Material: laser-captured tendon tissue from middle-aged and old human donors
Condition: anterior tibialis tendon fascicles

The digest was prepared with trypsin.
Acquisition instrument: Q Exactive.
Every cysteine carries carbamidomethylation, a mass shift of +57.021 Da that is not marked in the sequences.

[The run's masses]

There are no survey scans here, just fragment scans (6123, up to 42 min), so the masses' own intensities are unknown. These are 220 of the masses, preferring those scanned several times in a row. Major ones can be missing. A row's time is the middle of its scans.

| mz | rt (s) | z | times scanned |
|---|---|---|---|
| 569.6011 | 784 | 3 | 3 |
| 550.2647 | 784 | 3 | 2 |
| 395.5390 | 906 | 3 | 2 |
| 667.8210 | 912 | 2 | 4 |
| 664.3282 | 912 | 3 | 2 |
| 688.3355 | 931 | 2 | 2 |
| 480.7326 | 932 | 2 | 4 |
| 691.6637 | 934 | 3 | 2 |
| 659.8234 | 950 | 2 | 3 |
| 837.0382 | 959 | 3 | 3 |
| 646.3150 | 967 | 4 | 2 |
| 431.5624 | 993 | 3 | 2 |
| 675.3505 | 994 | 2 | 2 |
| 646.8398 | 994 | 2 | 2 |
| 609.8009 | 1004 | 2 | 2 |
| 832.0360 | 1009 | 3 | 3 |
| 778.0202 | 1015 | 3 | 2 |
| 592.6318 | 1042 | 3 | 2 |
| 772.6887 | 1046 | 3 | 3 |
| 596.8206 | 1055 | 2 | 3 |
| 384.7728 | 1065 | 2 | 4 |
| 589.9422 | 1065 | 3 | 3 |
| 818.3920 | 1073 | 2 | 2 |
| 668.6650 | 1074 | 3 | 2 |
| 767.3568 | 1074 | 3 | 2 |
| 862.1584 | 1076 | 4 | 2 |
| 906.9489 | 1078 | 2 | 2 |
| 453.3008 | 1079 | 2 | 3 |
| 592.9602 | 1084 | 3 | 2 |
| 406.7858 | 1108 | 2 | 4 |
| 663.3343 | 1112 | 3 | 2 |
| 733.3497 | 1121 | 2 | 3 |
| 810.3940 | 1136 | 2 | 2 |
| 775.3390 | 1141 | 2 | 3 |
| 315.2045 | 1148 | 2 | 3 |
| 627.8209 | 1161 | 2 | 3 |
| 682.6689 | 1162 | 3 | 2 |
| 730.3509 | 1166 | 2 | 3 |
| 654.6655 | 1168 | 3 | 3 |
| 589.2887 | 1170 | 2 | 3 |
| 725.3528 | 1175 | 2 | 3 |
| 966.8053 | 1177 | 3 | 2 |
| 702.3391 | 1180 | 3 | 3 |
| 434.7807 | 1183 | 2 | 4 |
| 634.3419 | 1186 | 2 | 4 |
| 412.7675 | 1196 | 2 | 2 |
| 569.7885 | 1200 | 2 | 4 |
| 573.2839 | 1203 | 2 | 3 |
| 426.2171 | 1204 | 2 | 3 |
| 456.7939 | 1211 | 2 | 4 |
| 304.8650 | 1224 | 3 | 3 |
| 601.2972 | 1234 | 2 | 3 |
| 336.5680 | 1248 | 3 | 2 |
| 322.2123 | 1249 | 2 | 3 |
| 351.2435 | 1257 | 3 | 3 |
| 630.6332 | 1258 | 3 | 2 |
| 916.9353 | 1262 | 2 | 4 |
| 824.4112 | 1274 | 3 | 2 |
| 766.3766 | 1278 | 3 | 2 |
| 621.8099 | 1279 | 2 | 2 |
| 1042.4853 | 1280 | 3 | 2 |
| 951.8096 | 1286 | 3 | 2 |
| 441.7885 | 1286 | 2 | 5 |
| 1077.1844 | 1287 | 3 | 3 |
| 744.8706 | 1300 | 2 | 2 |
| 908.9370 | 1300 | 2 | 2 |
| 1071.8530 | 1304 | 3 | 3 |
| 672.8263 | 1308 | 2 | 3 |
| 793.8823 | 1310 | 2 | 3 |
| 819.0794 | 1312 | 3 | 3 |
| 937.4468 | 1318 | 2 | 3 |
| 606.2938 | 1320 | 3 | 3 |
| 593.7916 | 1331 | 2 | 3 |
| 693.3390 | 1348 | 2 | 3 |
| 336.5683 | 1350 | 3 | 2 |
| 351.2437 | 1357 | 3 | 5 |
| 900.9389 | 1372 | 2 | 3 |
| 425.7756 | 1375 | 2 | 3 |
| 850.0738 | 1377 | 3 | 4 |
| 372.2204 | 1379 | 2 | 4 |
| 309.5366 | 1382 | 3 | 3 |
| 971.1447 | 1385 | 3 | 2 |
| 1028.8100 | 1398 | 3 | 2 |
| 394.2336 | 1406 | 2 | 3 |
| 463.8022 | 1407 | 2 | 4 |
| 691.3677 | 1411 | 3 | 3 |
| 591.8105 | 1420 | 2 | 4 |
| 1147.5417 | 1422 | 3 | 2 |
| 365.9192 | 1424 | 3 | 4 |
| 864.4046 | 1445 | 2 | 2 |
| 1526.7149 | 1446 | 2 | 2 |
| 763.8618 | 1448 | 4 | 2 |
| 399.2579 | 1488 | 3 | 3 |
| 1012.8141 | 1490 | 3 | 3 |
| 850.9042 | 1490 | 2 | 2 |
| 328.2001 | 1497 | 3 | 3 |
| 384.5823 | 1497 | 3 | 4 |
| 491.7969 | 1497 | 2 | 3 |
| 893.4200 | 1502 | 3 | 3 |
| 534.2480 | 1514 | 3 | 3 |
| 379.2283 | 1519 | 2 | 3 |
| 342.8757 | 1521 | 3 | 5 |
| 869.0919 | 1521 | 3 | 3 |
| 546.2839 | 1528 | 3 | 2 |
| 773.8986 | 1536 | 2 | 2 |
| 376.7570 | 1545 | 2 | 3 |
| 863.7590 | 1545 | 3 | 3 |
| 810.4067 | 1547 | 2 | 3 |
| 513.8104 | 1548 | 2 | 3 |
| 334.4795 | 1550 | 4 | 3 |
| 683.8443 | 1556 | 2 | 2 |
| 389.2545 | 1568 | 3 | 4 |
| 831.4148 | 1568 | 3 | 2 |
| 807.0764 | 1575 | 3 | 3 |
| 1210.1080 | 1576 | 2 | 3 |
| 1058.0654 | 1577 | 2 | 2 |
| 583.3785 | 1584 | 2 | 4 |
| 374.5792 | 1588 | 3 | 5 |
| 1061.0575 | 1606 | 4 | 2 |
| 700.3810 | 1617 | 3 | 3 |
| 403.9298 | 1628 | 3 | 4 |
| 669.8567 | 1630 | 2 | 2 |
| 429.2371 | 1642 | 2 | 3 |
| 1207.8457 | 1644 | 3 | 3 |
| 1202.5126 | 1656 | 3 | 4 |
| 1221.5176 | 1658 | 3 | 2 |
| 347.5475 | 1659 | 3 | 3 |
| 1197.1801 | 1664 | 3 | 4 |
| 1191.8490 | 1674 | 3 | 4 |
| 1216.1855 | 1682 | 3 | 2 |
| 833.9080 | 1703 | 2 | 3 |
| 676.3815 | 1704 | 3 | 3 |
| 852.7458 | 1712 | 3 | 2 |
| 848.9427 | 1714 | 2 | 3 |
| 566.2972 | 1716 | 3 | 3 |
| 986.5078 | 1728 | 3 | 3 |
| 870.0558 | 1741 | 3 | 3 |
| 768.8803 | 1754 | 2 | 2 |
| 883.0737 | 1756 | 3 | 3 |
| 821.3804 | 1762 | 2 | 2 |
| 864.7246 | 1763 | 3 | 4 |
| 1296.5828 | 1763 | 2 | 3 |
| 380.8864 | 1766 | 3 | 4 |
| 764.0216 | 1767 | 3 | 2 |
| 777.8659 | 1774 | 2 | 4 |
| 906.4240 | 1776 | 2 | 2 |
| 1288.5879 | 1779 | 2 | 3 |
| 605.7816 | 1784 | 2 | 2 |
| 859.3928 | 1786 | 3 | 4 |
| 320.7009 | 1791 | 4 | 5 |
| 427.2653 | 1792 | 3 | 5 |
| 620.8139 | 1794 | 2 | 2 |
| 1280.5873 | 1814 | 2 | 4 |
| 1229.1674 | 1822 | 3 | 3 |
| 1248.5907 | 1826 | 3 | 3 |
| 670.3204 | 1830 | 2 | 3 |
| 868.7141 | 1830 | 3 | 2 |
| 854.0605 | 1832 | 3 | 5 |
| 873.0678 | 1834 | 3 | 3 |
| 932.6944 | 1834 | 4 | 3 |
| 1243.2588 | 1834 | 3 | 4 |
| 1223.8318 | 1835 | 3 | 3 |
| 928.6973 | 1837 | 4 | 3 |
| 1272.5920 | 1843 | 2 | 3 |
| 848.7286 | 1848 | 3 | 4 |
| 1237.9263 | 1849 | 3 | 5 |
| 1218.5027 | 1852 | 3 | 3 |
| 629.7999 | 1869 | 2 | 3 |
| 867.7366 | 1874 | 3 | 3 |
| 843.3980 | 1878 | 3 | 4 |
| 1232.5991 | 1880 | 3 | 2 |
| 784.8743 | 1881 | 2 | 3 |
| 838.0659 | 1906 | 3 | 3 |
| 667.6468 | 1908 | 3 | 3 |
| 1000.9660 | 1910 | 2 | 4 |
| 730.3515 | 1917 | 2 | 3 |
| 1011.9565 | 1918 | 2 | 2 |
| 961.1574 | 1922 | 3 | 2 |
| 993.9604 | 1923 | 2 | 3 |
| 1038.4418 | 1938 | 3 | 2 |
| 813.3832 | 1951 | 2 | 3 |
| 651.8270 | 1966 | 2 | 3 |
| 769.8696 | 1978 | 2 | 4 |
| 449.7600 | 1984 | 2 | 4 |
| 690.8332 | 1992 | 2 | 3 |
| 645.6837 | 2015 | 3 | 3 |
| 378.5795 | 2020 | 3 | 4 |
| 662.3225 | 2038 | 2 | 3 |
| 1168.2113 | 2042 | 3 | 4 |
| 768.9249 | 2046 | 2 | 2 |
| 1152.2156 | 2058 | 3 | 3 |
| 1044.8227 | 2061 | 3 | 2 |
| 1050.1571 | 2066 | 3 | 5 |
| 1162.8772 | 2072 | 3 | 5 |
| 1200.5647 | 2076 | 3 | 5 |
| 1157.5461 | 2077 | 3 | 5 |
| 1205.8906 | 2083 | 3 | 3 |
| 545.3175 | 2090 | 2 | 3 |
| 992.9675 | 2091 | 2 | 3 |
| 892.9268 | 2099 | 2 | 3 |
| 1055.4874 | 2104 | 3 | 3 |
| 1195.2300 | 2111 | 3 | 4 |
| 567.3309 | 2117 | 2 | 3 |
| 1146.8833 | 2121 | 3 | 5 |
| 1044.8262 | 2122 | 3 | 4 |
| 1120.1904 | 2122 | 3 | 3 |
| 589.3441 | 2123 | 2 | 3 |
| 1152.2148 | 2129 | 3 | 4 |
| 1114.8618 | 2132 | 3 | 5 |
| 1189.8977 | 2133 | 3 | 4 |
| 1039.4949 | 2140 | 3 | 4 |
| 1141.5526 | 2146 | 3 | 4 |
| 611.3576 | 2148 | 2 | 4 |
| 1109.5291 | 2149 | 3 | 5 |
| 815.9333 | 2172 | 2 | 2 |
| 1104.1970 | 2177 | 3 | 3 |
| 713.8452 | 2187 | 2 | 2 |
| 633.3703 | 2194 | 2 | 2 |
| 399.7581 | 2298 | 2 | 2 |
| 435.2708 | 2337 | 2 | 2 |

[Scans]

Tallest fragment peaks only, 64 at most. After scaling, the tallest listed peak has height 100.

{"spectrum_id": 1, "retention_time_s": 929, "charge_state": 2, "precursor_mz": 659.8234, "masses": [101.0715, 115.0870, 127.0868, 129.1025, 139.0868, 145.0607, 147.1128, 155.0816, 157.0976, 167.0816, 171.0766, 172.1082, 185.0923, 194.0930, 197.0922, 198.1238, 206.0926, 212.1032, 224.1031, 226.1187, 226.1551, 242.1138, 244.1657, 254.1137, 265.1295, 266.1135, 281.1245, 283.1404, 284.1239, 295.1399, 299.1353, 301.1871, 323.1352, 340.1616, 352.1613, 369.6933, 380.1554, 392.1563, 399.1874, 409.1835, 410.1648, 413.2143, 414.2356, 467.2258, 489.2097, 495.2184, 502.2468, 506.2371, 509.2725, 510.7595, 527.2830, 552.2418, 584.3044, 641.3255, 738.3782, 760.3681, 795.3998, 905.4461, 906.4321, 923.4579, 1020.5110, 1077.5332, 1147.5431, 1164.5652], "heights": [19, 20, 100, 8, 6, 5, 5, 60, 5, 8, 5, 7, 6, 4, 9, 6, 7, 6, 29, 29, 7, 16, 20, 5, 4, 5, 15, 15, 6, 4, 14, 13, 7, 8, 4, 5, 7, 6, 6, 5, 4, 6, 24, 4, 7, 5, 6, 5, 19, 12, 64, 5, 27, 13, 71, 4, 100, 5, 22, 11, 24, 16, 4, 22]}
Hits:
- GPSGPQGPGGP[Oxidation]P[Oxidation]GPK 0.90
Protein: Collagen alpha-1(I) chain (COL1A1, P02452)
Identified fragments: 101.0715 -> Imm-Q; 127.0868 -> a2; 129.1025 -> y1-H2O; 145.0607 -> internal SG; 147.1128 -> y1; 155.0816 -> b2; 157.0976 -> internal PS-CO; 167.0816 -> internal PS-H2O; 171.0766 -> internal GP[Oxidation]; 185.0923 -> internal PS; 198.1238 -> internal PQ-CO; 212.1032 -> internal GPG; 224.1031 -> b3-H2O; 226.1187 -> internal PQ; 226.1551 -> y2-H2O; 242.1138 -> b3; 244.1657 -> y2; 281.1245 -> b4-H2O; 283.1404 -> internal GPQ; 284.1239 -> internal GP[Oxidation]P[Oxidation]; 299.1353 -> b4; 301.1871 -> y3; 340.1616 -> internal GPQG; 369.6933 -> y8^2+; 414.2356 -> y4; 467.2258 -> internal PSGPQ; 495.2184 -> internal PGGP[Oxidation]P[Oxidation]G; 502.2468 -> y11-NH3^2+; 506.2371 -> b6-H2O; 510.7595 -> y11^2+; 527.2830 -> y5; 584.3044 -> y6; 641.3255 -> y7; 738.3782 -> y8; 795.3998 -> y9; 906.4321 -> y10-NH3; 923.4579 -> y10; 1020.5110 -> y11; 1077.5332 -> y12; 1147.5431 -> y13-NH3; 1164.5652 -> y13

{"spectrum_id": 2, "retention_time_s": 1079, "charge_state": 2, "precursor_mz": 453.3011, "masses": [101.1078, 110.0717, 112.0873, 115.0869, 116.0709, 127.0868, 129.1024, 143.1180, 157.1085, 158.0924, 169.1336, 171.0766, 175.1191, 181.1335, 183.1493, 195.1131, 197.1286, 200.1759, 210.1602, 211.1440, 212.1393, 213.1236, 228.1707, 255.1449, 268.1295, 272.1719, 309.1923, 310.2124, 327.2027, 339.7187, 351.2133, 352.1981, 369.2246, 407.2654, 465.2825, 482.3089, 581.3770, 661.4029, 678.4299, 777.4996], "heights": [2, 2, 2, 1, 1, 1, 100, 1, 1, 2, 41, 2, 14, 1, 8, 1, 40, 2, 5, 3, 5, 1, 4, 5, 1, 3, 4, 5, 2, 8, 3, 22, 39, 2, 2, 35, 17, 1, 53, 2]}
Hits:
- KVPVIPPR 0.99
Protein: Prolargin (PRELP, P51888)
Identified fragments: 101.1078 -> a1; 112.0873 -> Imm-R-NH3; 157.1085 -> y1-H2O; 158.0924 -> y1-NH3; 169.1336 -> internal VP-CO; 175.1191 -> y1; 195.1131 -> internal PP; 197.1286 -> internal VP; 200.1759 -> a2; 210.1602 -> b2-H2O; 211.1440 -> b2-NH3; 228.1707 -> b2; 255.1449 -> y2-NH3; 272.1719 -> y2; 310.2124 -> internal PVI; 339.7187 -> y6^2+; 351.2133 -> y3-H2O; 352.1981 -> y3-NH3; 369.2246 -> y3; 407.2654 -> b4-NH3; 465.2825 -> y4-NH3; 482.3089 -> y4; 581.3770 -> y5; 661.4029 -> y6-NH3; 678.4299 -> y6; 777.4996 -> y7

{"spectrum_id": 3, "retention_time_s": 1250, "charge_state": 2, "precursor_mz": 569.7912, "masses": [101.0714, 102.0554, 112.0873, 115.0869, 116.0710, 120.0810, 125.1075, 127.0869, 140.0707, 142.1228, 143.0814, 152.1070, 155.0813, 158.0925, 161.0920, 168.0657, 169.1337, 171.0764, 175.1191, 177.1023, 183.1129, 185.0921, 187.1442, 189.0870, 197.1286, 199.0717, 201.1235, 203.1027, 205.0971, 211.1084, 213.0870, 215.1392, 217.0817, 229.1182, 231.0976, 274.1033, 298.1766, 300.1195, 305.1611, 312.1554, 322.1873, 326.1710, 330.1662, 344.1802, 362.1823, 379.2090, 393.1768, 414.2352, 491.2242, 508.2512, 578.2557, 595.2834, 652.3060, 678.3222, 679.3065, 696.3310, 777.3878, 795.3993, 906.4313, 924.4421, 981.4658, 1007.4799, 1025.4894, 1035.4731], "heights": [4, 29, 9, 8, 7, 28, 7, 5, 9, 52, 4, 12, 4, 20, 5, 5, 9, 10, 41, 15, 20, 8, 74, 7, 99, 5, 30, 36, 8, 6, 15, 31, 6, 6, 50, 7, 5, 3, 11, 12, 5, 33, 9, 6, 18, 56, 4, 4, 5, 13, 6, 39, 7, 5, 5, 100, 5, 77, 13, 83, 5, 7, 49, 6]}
Hits:
- ITEVTSEGFR 0.99
Protein: Collagen alpha-1(XII) chain (COL12A1, Q99715)
Identified fragments: 102.0554 -> Imm-E; 112.0873 -> Imm-R-NH3; 120.0810 -> Imm-F; 158.0925 -> y1-NH3; 161.0920 -> internal TS-CO; 171.0764 -> internal TS-H2O; 175.1191 -> y1; 177.1023 -> internal GF-CO; 183.1129 -> internal VT-H2O; 187.1442 -> a2; 189.0870 -> internal TS; 197.1286 -> b2-H2O; 199.0717 -> internal SE-H2O; 201.1235 -> internal VT; 203.1027 -> internal TE-CO; 205.0971 -> internal GF; 211.1084 -> internal EV-H2O; 213.0870 -> internal TE-H2O; 215.1392 -> b2; 217.0817 -> internal SE; 229.1182 -> internal EV; 231.0976 -> internal TE; 274.1033 -> internal SEG; 305.1611 -> y2-NH3; 312.1554 -> internal TEV-H2O; 322.1873 -> y2; 326.1710 -> b3-H2O; 330.1662 -> internal TEV; 344.1802 -> b3; 362.1823 -> y3-NH3; 379.2090 -> y3; 491.2242 -> y4-NH3; 508.2512 -> y4; 578.2557 -> y5-NH3; 595.2834 -> y5; 678.3222 -> y6-H2O; 679.3065 -> y6-NH3; 696.3310 -> y6; 777.3878 -> y7-H2O; 795.3993 -> y7; 906.4313 -> y8-H2O; 924.4421 -> y8; 1007.4799 -> y9-H2O; 1025.4894 -> y9

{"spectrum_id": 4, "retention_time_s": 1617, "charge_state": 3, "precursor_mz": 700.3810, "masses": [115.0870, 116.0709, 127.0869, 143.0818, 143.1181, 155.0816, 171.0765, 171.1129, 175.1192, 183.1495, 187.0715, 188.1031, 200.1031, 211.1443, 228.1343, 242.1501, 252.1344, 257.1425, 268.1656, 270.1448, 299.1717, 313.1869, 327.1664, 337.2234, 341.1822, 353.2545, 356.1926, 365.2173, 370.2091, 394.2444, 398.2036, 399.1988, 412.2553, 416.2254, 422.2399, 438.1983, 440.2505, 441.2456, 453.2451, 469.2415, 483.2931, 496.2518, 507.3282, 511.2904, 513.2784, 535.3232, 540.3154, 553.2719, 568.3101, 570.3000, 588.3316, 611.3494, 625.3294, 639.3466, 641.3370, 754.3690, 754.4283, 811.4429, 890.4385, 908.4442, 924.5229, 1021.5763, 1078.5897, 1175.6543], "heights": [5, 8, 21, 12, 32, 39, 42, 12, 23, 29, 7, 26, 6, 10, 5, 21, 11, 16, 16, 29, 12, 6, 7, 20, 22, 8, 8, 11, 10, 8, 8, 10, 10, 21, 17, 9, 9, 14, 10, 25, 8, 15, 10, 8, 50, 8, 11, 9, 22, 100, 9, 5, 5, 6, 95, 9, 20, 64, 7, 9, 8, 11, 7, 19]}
Hits:
- GLP[Oxidation]GVAGAVGEPGPLGIAGPP[Oxidation]GAR 0.70
Protein: Collagen alpha-2(I) chain (COL1A2, P08123), if the peptide is right
Identified fragments: 127.0869 -> internal PG-CO; 143.0818 -> internal P[Oxidation]G-CO; 143.1181 -> a2; 155.0816 -> internal PG; 171.0765 -> internal P[Oxidation]G; 171.1129 -> b2; 175.1192 -> y1; 183.1495 -> internal PL-CO; 187.0715 -> internal GE; 200.1031 -> y4-NH3^2+; 211.1443 -> internal PL; 228.1343 -> internal GVA; 242.1501 -> internal GIA; 252.1344 -> internal PGP; 257.1425 -> y5^2+; 268.1656 -> internal GPL; 270.1448 -> internal P[Oxidation]GV; 299.1717 -> internal VAGA; 313.1869 -> a4; 341.1822 -> b4; 365.2173 -> internal PGPL; 398.2036 -> internal P[Oxidation]GVAG; 399.1988 -> y4-NH3; 412.2553 -> a5; 416.2254 -> y4; 422.2399 -> b5-H2O; 440.2505 -> b5; 469.2415 -> internal P[Oxidation]GVAGA; 483.2931 -> a6; 496.2518 -> y5-NH3; 511.2904 -> b6; 513.2784 -> y5; 535.3232 -> internal PGPLGI; 540.3154 -> a7; 553.2719 -> y6-NH3; 568.3101 -> b7; 570.3000 -> y6; 588.3316 -> y13^2+; 611.3494 -> a8; 639.3466 -> b8; 641.3370 -> y7; 754.4283 -> y8; 811.4429 -> y9; 924.5229 -> y10; 1021.5763 -> y11; 1175.6543 -> y13

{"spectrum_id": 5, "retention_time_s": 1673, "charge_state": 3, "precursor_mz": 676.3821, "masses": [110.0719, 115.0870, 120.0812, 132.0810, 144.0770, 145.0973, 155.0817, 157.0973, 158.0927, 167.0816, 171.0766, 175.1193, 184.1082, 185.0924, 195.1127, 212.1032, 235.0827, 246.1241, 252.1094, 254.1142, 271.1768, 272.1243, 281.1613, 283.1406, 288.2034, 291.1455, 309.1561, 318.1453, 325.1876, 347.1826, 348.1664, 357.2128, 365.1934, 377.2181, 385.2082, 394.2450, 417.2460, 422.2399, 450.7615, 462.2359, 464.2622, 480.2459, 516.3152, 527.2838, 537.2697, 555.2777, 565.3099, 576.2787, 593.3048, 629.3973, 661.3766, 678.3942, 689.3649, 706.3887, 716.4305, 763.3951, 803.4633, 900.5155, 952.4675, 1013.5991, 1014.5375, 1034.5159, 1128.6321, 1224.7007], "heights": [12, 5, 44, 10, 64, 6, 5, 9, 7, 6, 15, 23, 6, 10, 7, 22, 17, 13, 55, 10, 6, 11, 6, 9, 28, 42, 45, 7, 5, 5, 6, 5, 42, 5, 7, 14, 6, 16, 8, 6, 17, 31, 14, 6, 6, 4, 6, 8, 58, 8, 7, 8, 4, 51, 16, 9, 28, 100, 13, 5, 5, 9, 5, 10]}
Hits:
- NHLVEIPPNLPSSLVELR 0.99
Protein: Biglycan (BGN, P21810)
Identified fragments: 110.0719 -> Imm-H; 157.0973 -> internal PS-CO; 158.0927 -> y1-NH3; 167.0816 -> internal PS-H2O; 175.1193 -> y1; 184.1082 -> internal PN-CO; 185.0924 -> internal PS; 195.1127 -> internal PP; 212.1032 -> internal PN; 235.0827 -> b2-NH3; 252.1094 -> b2; 254.1142 -> internal PSS-H2O; 271.1768 -> y2-NH3; 272.1243 -> internal PSS; 288.2034 -> y2; 309.1561 -> internal PPN; 325.1876 -> internal PNL; 347.1826 -> b3-H2O; 348.1664 -> b3-NH3; 365.1934 -> b3; 385.2082 -> internal LPSS; 417.2460 -> y3; 422.2399 -> internal IPPN; 450.7615 -> y8^2+; 464.2622 -> b4; 516.3152 -> y4; 565.3099 -> a5; 576.2787 -> b5-NH3; 593.3048 -> b5; 629.3973 -> y5; 661.3766 -> y12^2+; 678.3942 -> a6; 689.3649 -> b6-NH3; 706.3887 -> b6; 716.4305 -> y6; 803.4633 -> y7; 900.5155 -> y8; 1013.5991 -> y9; 1014.5375 -> b9; 1224.7007 -> y11

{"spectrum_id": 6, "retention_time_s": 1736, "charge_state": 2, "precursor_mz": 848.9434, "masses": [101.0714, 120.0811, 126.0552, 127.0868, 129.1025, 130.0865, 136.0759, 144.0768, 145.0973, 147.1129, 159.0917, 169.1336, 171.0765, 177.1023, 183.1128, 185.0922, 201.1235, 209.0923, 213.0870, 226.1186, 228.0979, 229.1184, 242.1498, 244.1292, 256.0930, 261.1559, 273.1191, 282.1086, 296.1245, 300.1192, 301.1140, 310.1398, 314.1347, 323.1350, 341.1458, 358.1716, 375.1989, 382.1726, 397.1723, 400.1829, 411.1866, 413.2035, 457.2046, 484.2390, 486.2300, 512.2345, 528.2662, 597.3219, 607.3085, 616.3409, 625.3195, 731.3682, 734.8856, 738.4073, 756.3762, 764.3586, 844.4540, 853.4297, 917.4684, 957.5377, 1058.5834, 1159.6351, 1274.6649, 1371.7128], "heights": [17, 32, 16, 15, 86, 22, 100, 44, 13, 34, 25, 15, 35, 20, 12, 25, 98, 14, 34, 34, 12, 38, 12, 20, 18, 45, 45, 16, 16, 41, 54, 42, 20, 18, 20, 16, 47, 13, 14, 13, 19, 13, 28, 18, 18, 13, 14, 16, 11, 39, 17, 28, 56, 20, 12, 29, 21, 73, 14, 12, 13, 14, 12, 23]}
Hits:
- DLPPDTTLLDLQNNK 0.99
Protein: Decorin (DCN, P07585)
Identified fragments: 101.0714 -> Imm-Q; 129.1025 -> y1-H2O; 130.0865 -> y1-NH3; 147.1129 -> y1; 201.1235 -> a2; 229.1184 -> b2; 244.1292 -> y2-NH3; 261.1559 -> y2; 296.1245 -> internal PDT-H2O; 310.1398 -> internal PPD; 314.1347 -> internal PDT; 358.1716 -> y3-NH3; 375.1989 -> y3; 411.1866 -> internal PPDT; 486.2300 -> y4-NH3; 512.2345 -> internal PPDTT; 528.2662 -> internal PDTTL; 616.3409 -> y5; 625.3195 -> internal PPDTTL; 731.3682 -> y6; 734.8856 -> y13^2+; 844.4540 -> y7; 853.4297 -> b8; 957.5377 -> y8; 1058.5834 -> y9; 1159.6351 -> y10; 1274.6649 -> y11; 1371.7128 -> y12

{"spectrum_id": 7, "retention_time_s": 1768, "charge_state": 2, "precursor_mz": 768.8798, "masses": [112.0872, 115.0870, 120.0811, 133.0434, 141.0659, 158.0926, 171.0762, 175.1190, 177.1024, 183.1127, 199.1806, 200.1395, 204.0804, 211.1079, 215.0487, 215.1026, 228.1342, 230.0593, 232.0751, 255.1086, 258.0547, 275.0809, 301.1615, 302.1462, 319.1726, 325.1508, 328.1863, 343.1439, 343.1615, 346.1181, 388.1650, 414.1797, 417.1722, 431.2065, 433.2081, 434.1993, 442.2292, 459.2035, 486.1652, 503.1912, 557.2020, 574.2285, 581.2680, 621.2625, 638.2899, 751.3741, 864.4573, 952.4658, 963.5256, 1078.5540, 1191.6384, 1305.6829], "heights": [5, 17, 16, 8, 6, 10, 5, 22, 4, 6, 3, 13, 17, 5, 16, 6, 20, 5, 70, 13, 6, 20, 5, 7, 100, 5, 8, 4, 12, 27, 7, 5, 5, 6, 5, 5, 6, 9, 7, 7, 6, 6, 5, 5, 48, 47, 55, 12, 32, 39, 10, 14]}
Hits:
- ACNLDVILGFDGSR 0.99
Protein: Collagen alpha-3(VI) chain (COL6A3, P12111)
Identified fragments: 112.0872 -> Imm-R-NH3; 120.0811 -> Imm-F; 133.0434 -> Imm-C(cam); 158.0926 -> y1-NH3; 175.1190 -> y1; 200.1395 -> internal NL-CO; 204.0804 -> a2; 215.1026 -> internal DV; 228.1342 -> internal NL; 232.0751 -> b2; 275.0809 -> internal CN; 301.1615 -> y3-H2O; 302.1462 -> y3-NH3; 319.1726 -> y3; 328.1863 -> internal LDV; 343.1615 -> internal NLD; 346.1181 -> b3; 388.1650 -> internal CNL; 417.1722 -> y4-NH3; 431.2065 -> a4; 433.2081 -> internal LGFD; 434.1993 -> y4; 442.2292 -> internal NLDV; 459.2035 -> b4; 503.1912 -> internal CNLD; 557.2020 -> b5-NH3; 574.2285 -> b5; 581.2680 -> y5; 621.2625 -> y6-NH3; 638.2899 -> y6; 751.3741 -> y7; 864.4573 -> y8; 963.5256 -> y9; 1078.5540 -> y10; 1191.6384 -> y11; 1305.6829 -> y12

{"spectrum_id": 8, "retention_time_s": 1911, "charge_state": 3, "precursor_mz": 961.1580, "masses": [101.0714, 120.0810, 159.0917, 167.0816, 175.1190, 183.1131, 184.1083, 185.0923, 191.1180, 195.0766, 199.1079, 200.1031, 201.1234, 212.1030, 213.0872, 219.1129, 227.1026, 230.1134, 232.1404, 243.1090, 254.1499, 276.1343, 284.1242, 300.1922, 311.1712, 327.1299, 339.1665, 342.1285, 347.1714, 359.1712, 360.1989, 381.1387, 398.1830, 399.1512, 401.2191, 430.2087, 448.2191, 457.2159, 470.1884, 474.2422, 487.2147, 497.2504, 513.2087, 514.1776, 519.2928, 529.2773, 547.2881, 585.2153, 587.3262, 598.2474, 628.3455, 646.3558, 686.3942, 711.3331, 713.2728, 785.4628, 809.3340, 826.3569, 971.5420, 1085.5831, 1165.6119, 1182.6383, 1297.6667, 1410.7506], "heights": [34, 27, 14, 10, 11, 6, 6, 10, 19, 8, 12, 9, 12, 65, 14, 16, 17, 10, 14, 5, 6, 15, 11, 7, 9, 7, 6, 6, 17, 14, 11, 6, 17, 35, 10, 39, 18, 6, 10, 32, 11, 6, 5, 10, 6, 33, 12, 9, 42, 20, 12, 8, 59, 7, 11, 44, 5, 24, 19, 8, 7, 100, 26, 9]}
Hits:
- AFQTVVLDPEGDAQIDPNWVVLNQGR 0.99
Protein: Cartilage oligomeric matrix protein (COMP, P49747)
Identified fragments: 101.0714 -> Imm-Q; 120.0810 -> Imm-F; 159.0917 -> Imm-W; 175.1190 -> y1; 183.1131 -> internal TV-H2O; 184.1083 -> internal PN-CO; 185.0923 -> internal DP-CO; 191.1180 -> a2; 199.1079 -> internal PE-CO; 200.1031 -> internal AQ; 201.1234 -> internal TV; 212.1030 -> internal PN; 213.0872 -> internal DP; 219.1129 -> b2; 227.1026 -> internal PE; 230.1134 -> internal QT; 232.1404 -> y2; 243.1090 -> internal NQ; 276.1343 -> internal FQ; 284.1242 -> internal PEG; 300.1922 -> internal TVV; 327.1299 -> internal DPN; 342.1285 -> internal DPE; 347.1714 -> b3; 360.1989 -> y3; 398.1830 -> internal PNW; 399.1512 -> internal DPEG; 430.2087 -> b4-H2O; 448.2191 -> b4; 457.2159 -> y4-NH3; 470.1884 -> internal PEGDA; 474.2422 -> y4; 497.2504 -> internal PNWV; 513.2087 -> internal DPNW; 519.2928 -> a5; 529.2773 -> b5-H2O; 547.2881 -> b5; 587.3262 -> y5; 598.2474 -> internal PEGDAQ; 628.3455 -> b6-H2O; 646.3558 -> b6; 686.3942 -> y6; 785.4628 -> y7; 971.5420 -> y8; 1085.5831 -> y9; 1165.6119 -> y10-NH3; 1182.6383 -> y10; 1297.6667 -> y11; 1410.7506 -> y12

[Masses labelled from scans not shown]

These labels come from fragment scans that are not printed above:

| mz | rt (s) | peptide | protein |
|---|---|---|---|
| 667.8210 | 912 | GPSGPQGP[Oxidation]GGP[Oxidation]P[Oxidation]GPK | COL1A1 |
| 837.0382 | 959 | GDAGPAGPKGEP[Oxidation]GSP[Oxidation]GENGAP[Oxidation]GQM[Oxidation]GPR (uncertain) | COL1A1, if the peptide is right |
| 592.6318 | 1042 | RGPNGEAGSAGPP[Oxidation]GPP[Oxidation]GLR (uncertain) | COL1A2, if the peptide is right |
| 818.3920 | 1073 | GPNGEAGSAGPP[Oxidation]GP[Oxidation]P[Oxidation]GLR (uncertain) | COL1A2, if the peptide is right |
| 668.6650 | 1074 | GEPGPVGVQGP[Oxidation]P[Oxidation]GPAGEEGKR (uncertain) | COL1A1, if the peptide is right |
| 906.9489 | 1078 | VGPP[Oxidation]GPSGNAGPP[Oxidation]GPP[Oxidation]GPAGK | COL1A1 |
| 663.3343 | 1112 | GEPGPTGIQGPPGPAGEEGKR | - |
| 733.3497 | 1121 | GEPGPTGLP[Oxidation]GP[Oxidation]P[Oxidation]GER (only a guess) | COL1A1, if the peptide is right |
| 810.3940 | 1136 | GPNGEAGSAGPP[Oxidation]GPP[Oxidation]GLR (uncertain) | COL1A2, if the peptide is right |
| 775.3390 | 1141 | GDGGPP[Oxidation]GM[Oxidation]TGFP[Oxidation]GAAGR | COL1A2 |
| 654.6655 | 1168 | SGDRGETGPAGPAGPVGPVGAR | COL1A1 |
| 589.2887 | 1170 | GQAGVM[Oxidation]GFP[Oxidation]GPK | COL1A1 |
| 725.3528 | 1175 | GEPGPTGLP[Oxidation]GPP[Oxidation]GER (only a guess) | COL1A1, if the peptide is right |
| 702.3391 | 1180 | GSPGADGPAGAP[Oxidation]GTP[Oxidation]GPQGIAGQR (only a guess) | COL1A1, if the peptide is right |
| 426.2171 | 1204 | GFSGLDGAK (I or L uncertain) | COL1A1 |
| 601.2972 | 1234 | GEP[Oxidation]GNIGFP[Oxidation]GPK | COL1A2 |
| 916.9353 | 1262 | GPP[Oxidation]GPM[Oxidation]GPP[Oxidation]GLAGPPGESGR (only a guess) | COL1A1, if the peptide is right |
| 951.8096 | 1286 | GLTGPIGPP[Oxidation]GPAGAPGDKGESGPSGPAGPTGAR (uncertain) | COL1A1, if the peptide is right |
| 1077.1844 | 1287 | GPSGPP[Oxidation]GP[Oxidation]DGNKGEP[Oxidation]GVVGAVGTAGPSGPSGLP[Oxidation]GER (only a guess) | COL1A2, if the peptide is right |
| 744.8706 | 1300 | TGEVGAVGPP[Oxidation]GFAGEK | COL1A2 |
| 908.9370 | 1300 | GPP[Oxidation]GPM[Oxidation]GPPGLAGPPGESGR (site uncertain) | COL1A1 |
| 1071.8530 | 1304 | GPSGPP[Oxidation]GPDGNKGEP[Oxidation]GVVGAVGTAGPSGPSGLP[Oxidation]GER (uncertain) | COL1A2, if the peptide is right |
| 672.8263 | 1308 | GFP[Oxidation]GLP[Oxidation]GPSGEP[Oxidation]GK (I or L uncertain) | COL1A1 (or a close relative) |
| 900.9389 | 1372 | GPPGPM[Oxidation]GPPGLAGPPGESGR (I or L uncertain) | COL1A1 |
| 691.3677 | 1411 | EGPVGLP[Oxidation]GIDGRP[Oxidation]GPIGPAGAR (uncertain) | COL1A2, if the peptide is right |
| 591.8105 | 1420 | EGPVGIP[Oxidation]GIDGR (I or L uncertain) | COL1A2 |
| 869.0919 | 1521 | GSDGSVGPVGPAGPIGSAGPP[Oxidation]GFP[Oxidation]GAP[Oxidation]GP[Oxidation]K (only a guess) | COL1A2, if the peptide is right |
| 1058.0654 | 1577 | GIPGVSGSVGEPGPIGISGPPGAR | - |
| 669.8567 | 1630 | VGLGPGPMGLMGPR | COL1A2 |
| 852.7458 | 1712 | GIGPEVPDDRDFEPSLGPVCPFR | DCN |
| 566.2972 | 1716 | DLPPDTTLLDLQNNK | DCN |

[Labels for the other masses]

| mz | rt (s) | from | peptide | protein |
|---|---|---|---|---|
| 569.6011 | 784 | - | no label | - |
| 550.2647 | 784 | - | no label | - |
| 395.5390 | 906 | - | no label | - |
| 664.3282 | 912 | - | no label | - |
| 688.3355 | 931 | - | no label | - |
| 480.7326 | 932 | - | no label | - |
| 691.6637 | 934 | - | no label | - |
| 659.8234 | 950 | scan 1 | GPSGPQGPGGP[Oxidation]P[Oxidation]GPK | COL1A1 |
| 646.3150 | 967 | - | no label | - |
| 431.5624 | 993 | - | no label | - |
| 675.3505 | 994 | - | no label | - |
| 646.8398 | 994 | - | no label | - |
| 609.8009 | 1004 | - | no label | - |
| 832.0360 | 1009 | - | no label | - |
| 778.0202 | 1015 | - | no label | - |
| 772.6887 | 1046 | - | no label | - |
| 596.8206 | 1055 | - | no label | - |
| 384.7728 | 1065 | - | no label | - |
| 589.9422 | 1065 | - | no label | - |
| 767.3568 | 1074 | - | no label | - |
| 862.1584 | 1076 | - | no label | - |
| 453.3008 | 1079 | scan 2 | KVPVIPPR | PRELP |
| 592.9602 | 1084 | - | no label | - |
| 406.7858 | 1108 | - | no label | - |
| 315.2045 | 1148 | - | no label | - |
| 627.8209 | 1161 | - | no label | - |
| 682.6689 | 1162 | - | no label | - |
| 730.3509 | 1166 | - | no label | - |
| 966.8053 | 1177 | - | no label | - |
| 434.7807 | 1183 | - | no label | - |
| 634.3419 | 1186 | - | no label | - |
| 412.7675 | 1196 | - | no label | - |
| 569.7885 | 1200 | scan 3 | ITEVTSEGFR | COL12A1 |
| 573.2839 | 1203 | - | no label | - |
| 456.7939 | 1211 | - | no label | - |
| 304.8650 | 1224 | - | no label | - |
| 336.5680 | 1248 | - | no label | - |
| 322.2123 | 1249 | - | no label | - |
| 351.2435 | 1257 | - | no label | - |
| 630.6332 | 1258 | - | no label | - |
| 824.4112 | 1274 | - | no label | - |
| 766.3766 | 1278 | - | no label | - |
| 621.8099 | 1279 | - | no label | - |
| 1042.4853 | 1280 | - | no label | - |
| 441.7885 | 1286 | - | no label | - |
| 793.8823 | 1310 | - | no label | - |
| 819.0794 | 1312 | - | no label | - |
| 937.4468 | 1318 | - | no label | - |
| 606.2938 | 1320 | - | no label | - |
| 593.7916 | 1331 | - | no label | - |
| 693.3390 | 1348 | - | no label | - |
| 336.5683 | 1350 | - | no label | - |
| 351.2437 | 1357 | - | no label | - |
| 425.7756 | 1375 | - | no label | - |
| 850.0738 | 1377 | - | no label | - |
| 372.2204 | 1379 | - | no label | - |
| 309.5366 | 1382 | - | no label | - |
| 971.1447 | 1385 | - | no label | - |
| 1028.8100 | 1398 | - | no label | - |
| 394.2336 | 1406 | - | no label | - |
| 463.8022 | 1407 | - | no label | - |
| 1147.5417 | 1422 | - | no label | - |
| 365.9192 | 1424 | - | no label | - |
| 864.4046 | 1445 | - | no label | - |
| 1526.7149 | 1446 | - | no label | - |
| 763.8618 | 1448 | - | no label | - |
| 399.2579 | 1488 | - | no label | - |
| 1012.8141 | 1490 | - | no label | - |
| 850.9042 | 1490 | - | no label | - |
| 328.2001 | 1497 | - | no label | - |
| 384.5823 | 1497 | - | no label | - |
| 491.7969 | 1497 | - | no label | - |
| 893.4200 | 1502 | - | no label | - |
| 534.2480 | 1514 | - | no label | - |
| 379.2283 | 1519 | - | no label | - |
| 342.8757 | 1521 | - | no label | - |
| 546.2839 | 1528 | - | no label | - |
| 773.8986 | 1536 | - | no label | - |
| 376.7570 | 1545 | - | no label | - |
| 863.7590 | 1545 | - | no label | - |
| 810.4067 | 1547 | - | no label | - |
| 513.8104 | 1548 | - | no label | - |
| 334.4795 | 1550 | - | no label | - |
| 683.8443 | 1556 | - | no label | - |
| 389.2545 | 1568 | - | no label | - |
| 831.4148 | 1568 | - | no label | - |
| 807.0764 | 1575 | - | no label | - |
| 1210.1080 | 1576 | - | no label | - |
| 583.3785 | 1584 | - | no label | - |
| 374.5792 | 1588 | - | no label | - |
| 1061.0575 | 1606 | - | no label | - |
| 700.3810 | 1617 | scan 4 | GLP[Oxidation]GVAGAVGEPGPLGIAGPP[Oxidation]GAR (uncertain) | COL1A2, if the peptide is right |
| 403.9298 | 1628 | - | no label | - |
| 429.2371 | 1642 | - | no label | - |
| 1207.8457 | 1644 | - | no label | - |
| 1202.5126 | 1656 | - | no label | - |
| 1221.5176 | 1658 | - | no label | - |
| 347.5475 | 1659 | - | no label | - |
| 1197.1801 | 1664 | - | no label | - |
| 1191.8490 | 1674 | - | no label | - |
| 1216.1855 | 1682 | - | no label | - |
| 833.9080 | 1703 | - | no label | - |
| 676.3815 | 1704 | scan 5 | NHLVEIPPNLPSSLVELR | BGN |
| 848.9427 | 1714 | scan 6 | DLPPDTTLLDLQNNK | DCN |
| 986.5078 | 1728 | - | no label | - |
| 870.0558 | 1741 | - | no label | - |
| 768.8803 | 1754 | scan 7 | ACNLDVILGFDGSR | COL6A3 |
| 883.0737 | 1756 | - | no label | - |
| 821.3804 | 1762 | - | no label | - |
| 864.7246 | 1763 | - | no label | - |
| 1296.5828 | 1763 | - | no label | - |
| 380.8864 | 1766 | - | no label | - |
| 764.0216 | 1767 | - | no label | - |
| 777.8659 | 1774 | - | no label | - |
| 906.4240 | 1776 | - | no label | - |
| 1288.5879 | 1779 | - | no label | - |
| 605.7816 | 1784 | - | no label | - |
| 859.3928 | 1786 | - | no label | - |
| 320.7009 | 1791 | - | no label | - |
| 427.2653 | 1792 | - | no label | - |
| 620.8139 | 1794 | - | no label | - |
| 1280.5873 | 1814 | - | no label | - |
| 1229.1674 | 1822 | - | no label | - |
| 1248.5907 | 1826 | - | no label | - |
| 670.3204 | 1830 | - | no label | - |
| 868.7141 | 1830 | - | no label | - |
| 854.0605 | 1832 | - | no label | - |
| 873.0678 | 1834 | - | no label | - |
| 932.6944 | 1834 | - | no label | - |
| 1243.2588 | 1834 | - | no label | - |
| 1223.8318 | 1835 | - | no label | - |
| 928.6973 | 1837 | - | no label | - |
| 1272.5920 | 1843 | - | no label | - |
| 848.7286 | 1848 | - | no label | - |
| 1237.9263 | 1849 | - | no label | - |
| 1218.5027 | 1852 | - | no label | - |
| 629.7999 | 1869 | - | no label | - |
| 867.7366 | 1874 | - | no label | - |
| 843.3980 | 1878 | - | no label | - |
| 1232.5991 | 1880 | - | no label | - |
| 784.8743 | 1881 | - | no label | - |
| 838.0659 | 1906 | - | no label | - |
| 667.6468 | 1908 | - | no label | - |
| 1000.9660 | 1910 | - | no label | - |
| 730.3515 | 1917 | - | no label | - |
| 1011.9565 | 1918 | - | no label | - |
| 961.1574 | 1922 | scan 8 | AFQTVVLDPEGDAQIDPNWVVLNQGR | COMP |
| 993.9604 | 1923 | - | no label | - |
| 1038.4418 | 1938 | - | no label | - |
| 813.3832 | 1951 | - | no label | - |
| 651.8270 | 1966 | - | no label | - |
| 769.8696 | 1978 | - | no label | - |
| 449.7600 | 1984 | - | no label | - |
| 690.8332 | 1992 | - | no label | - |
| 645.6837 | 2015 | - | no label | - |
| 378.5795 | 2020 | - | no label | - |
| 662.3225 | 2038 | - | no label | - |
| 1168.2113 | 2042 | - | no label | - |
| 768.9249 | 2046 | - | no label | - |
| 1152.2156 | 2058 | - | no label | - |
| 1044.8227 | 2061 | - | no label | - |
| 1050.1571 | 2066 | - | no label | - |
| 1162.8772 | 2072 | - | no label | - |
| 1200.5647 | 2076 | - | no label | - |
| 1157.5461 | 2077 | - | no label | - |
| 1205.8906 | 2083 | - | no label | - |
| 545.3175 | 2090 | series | probably an ethoxylated polymer, in a series with steps of C2H4O | - |
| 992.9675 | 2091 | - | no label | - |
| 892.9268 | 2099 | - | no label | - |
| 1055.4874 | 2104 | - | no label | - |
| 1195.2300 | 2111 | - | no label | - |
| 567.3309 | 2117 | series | probably an ethoxylated polymer, in a series with steps of C2H4O | - |
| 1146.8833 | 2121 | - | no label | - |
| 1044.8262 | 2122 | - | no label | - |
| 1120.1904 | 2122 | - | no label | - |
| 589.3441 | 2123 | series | probably an ethoxylated polymer, in a series with steps of C2H4O | - |
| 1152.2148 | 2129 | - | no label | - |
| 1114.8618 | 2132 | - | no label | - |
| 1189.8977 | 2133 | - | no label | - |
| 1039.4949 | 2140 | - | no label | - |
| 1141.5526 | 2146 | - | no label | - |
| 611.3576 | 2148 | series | probably an ethoxylated polymer, in a series with steps of C2H4O | - |
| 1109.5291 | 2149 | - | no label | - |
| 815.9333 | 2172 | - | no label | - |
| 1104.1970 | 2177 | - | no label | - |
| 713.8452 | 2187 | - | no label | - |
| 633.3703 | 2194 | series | probably an ethoxylated polymer, in a series with steps of C2H4O | - |
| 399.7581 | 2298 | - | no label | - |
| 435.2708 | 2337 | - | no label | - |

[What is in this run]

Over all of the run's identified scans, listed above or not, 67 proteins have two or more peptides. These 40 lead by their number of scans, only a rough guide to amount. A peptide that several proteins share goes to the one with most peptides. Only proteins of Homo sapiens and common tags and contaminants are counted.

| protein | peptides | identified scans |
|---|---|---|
| Collagen alpha-1(I) chain (COL1A1, P02452) | 61 | 204 |
| Collagen alpha-2(I) chain (COL1A2, P08123) | 60 | 185 |
| Collagen alpha-1(XII) chain (COL12A1, Q99715) | 66 | 80 |
| Albumin (ALB, P02768) | 36 | 55 |
| Cartilage oligomeric matrix protein (COMP, P49747) | 23 | 43 |
| Collagen alpha-3(VI) chain (COL6A3, P12111) | 34 | 42 |
| Decorin (DCN, P07585) | 19 | 34 |
| Prolargin (PRELP, P51888) | 15 | 29 |
| Collagen alpha-1(III) chain (COL3A1, P02461) | 18 | 26 |
| Cartilage intermediate layer protein 1 (CILP, O75339) | 16 | 22 |
| Keratin, type I cytoskeletal 10 (KRT10, P13645), a common contaminant | 16 | 19 |
| Alpha-1-antitrypsin (SERPINA1, P01009) | 15 | 18 |
| Fibromodulin (FMOD, Q06828) | 9 | 17 |
| Keratin, type II cytoskeletal 1 (KRT1, P04264), a common contaminant | 15 | 16 |
| Fibrillin-1 (FBN1, P35555) | 14 | 15 |
| Thrombospondin-1 (THBS1, P07996) | 13 | 15 |
| Biglycan (BGN, P21810) | 11 | 15 |
| Keratin, type I cytoskeletal 9 (KRT9, P35527), a common contaminant | 12 | 13 |
| Serotransferrin (TF, P02787) | 12 | 12 |
| Clusterin (CLU, P10909) | 9 | 12 |
| Keratin, type II cytoskeletal 2 epidermal (KRT2, P35908), a common contaminant | 11 | 11 |
| Immunoglobulin gamma-1 heavy chain (P0DOX5) (or a close relative) | 9 | 11 |
| Lumican (LUM, P51884) | 8 | 10 |
| Collagen alpha-1(VI) chain (COL6A1, P12109) | 7 | 9 |
| Cartilage intermediate layer protein 2 (CILP2, Q8IUL8) | 7 | 9 |
| Haptoglobin (HP, P00738) | 8 | 8 |
| Vitronectin (VTN, P04004) | 5 | 8 |
| Alpha-1-antichymotrypsin (SERPINA3, P01011) | 6 | 7 |
| Immunoglobulin kappa constant (IGKC, P01834) (or a close relative) | 4 | 7 |
| Collagen alpha-1(II) chain (COL2A1, P02458) | 6 | 6 |
| Collagen alpha-2(V) chain (COL5A2, P05997) | 6 | 6 |
| Complement C3 (C3, P01024) | 6 | 6 |
| Hemopexin (HPX, P02790) | 6 | 6 |
| Serum amyloid P-component (APCS, P02743) | 5 | 6 |
| Stromelysin-1 (MMP3, P08254) | 5 | 6 |
| Tenomodulin (TNMD, Q9H2S6) | 4 | 6 |
| Collagen alpha-2(VI) chain (COL6A2, P12110) | 5 | 5 |
| Actin, cytoplasmic 1 (ACTB, P60709) | 5 | 5 |
| Vimentin (VIM, P08670) | 5 | 5 |
| Asporin (ASPN, Q9BXN1) | 5 | 5 |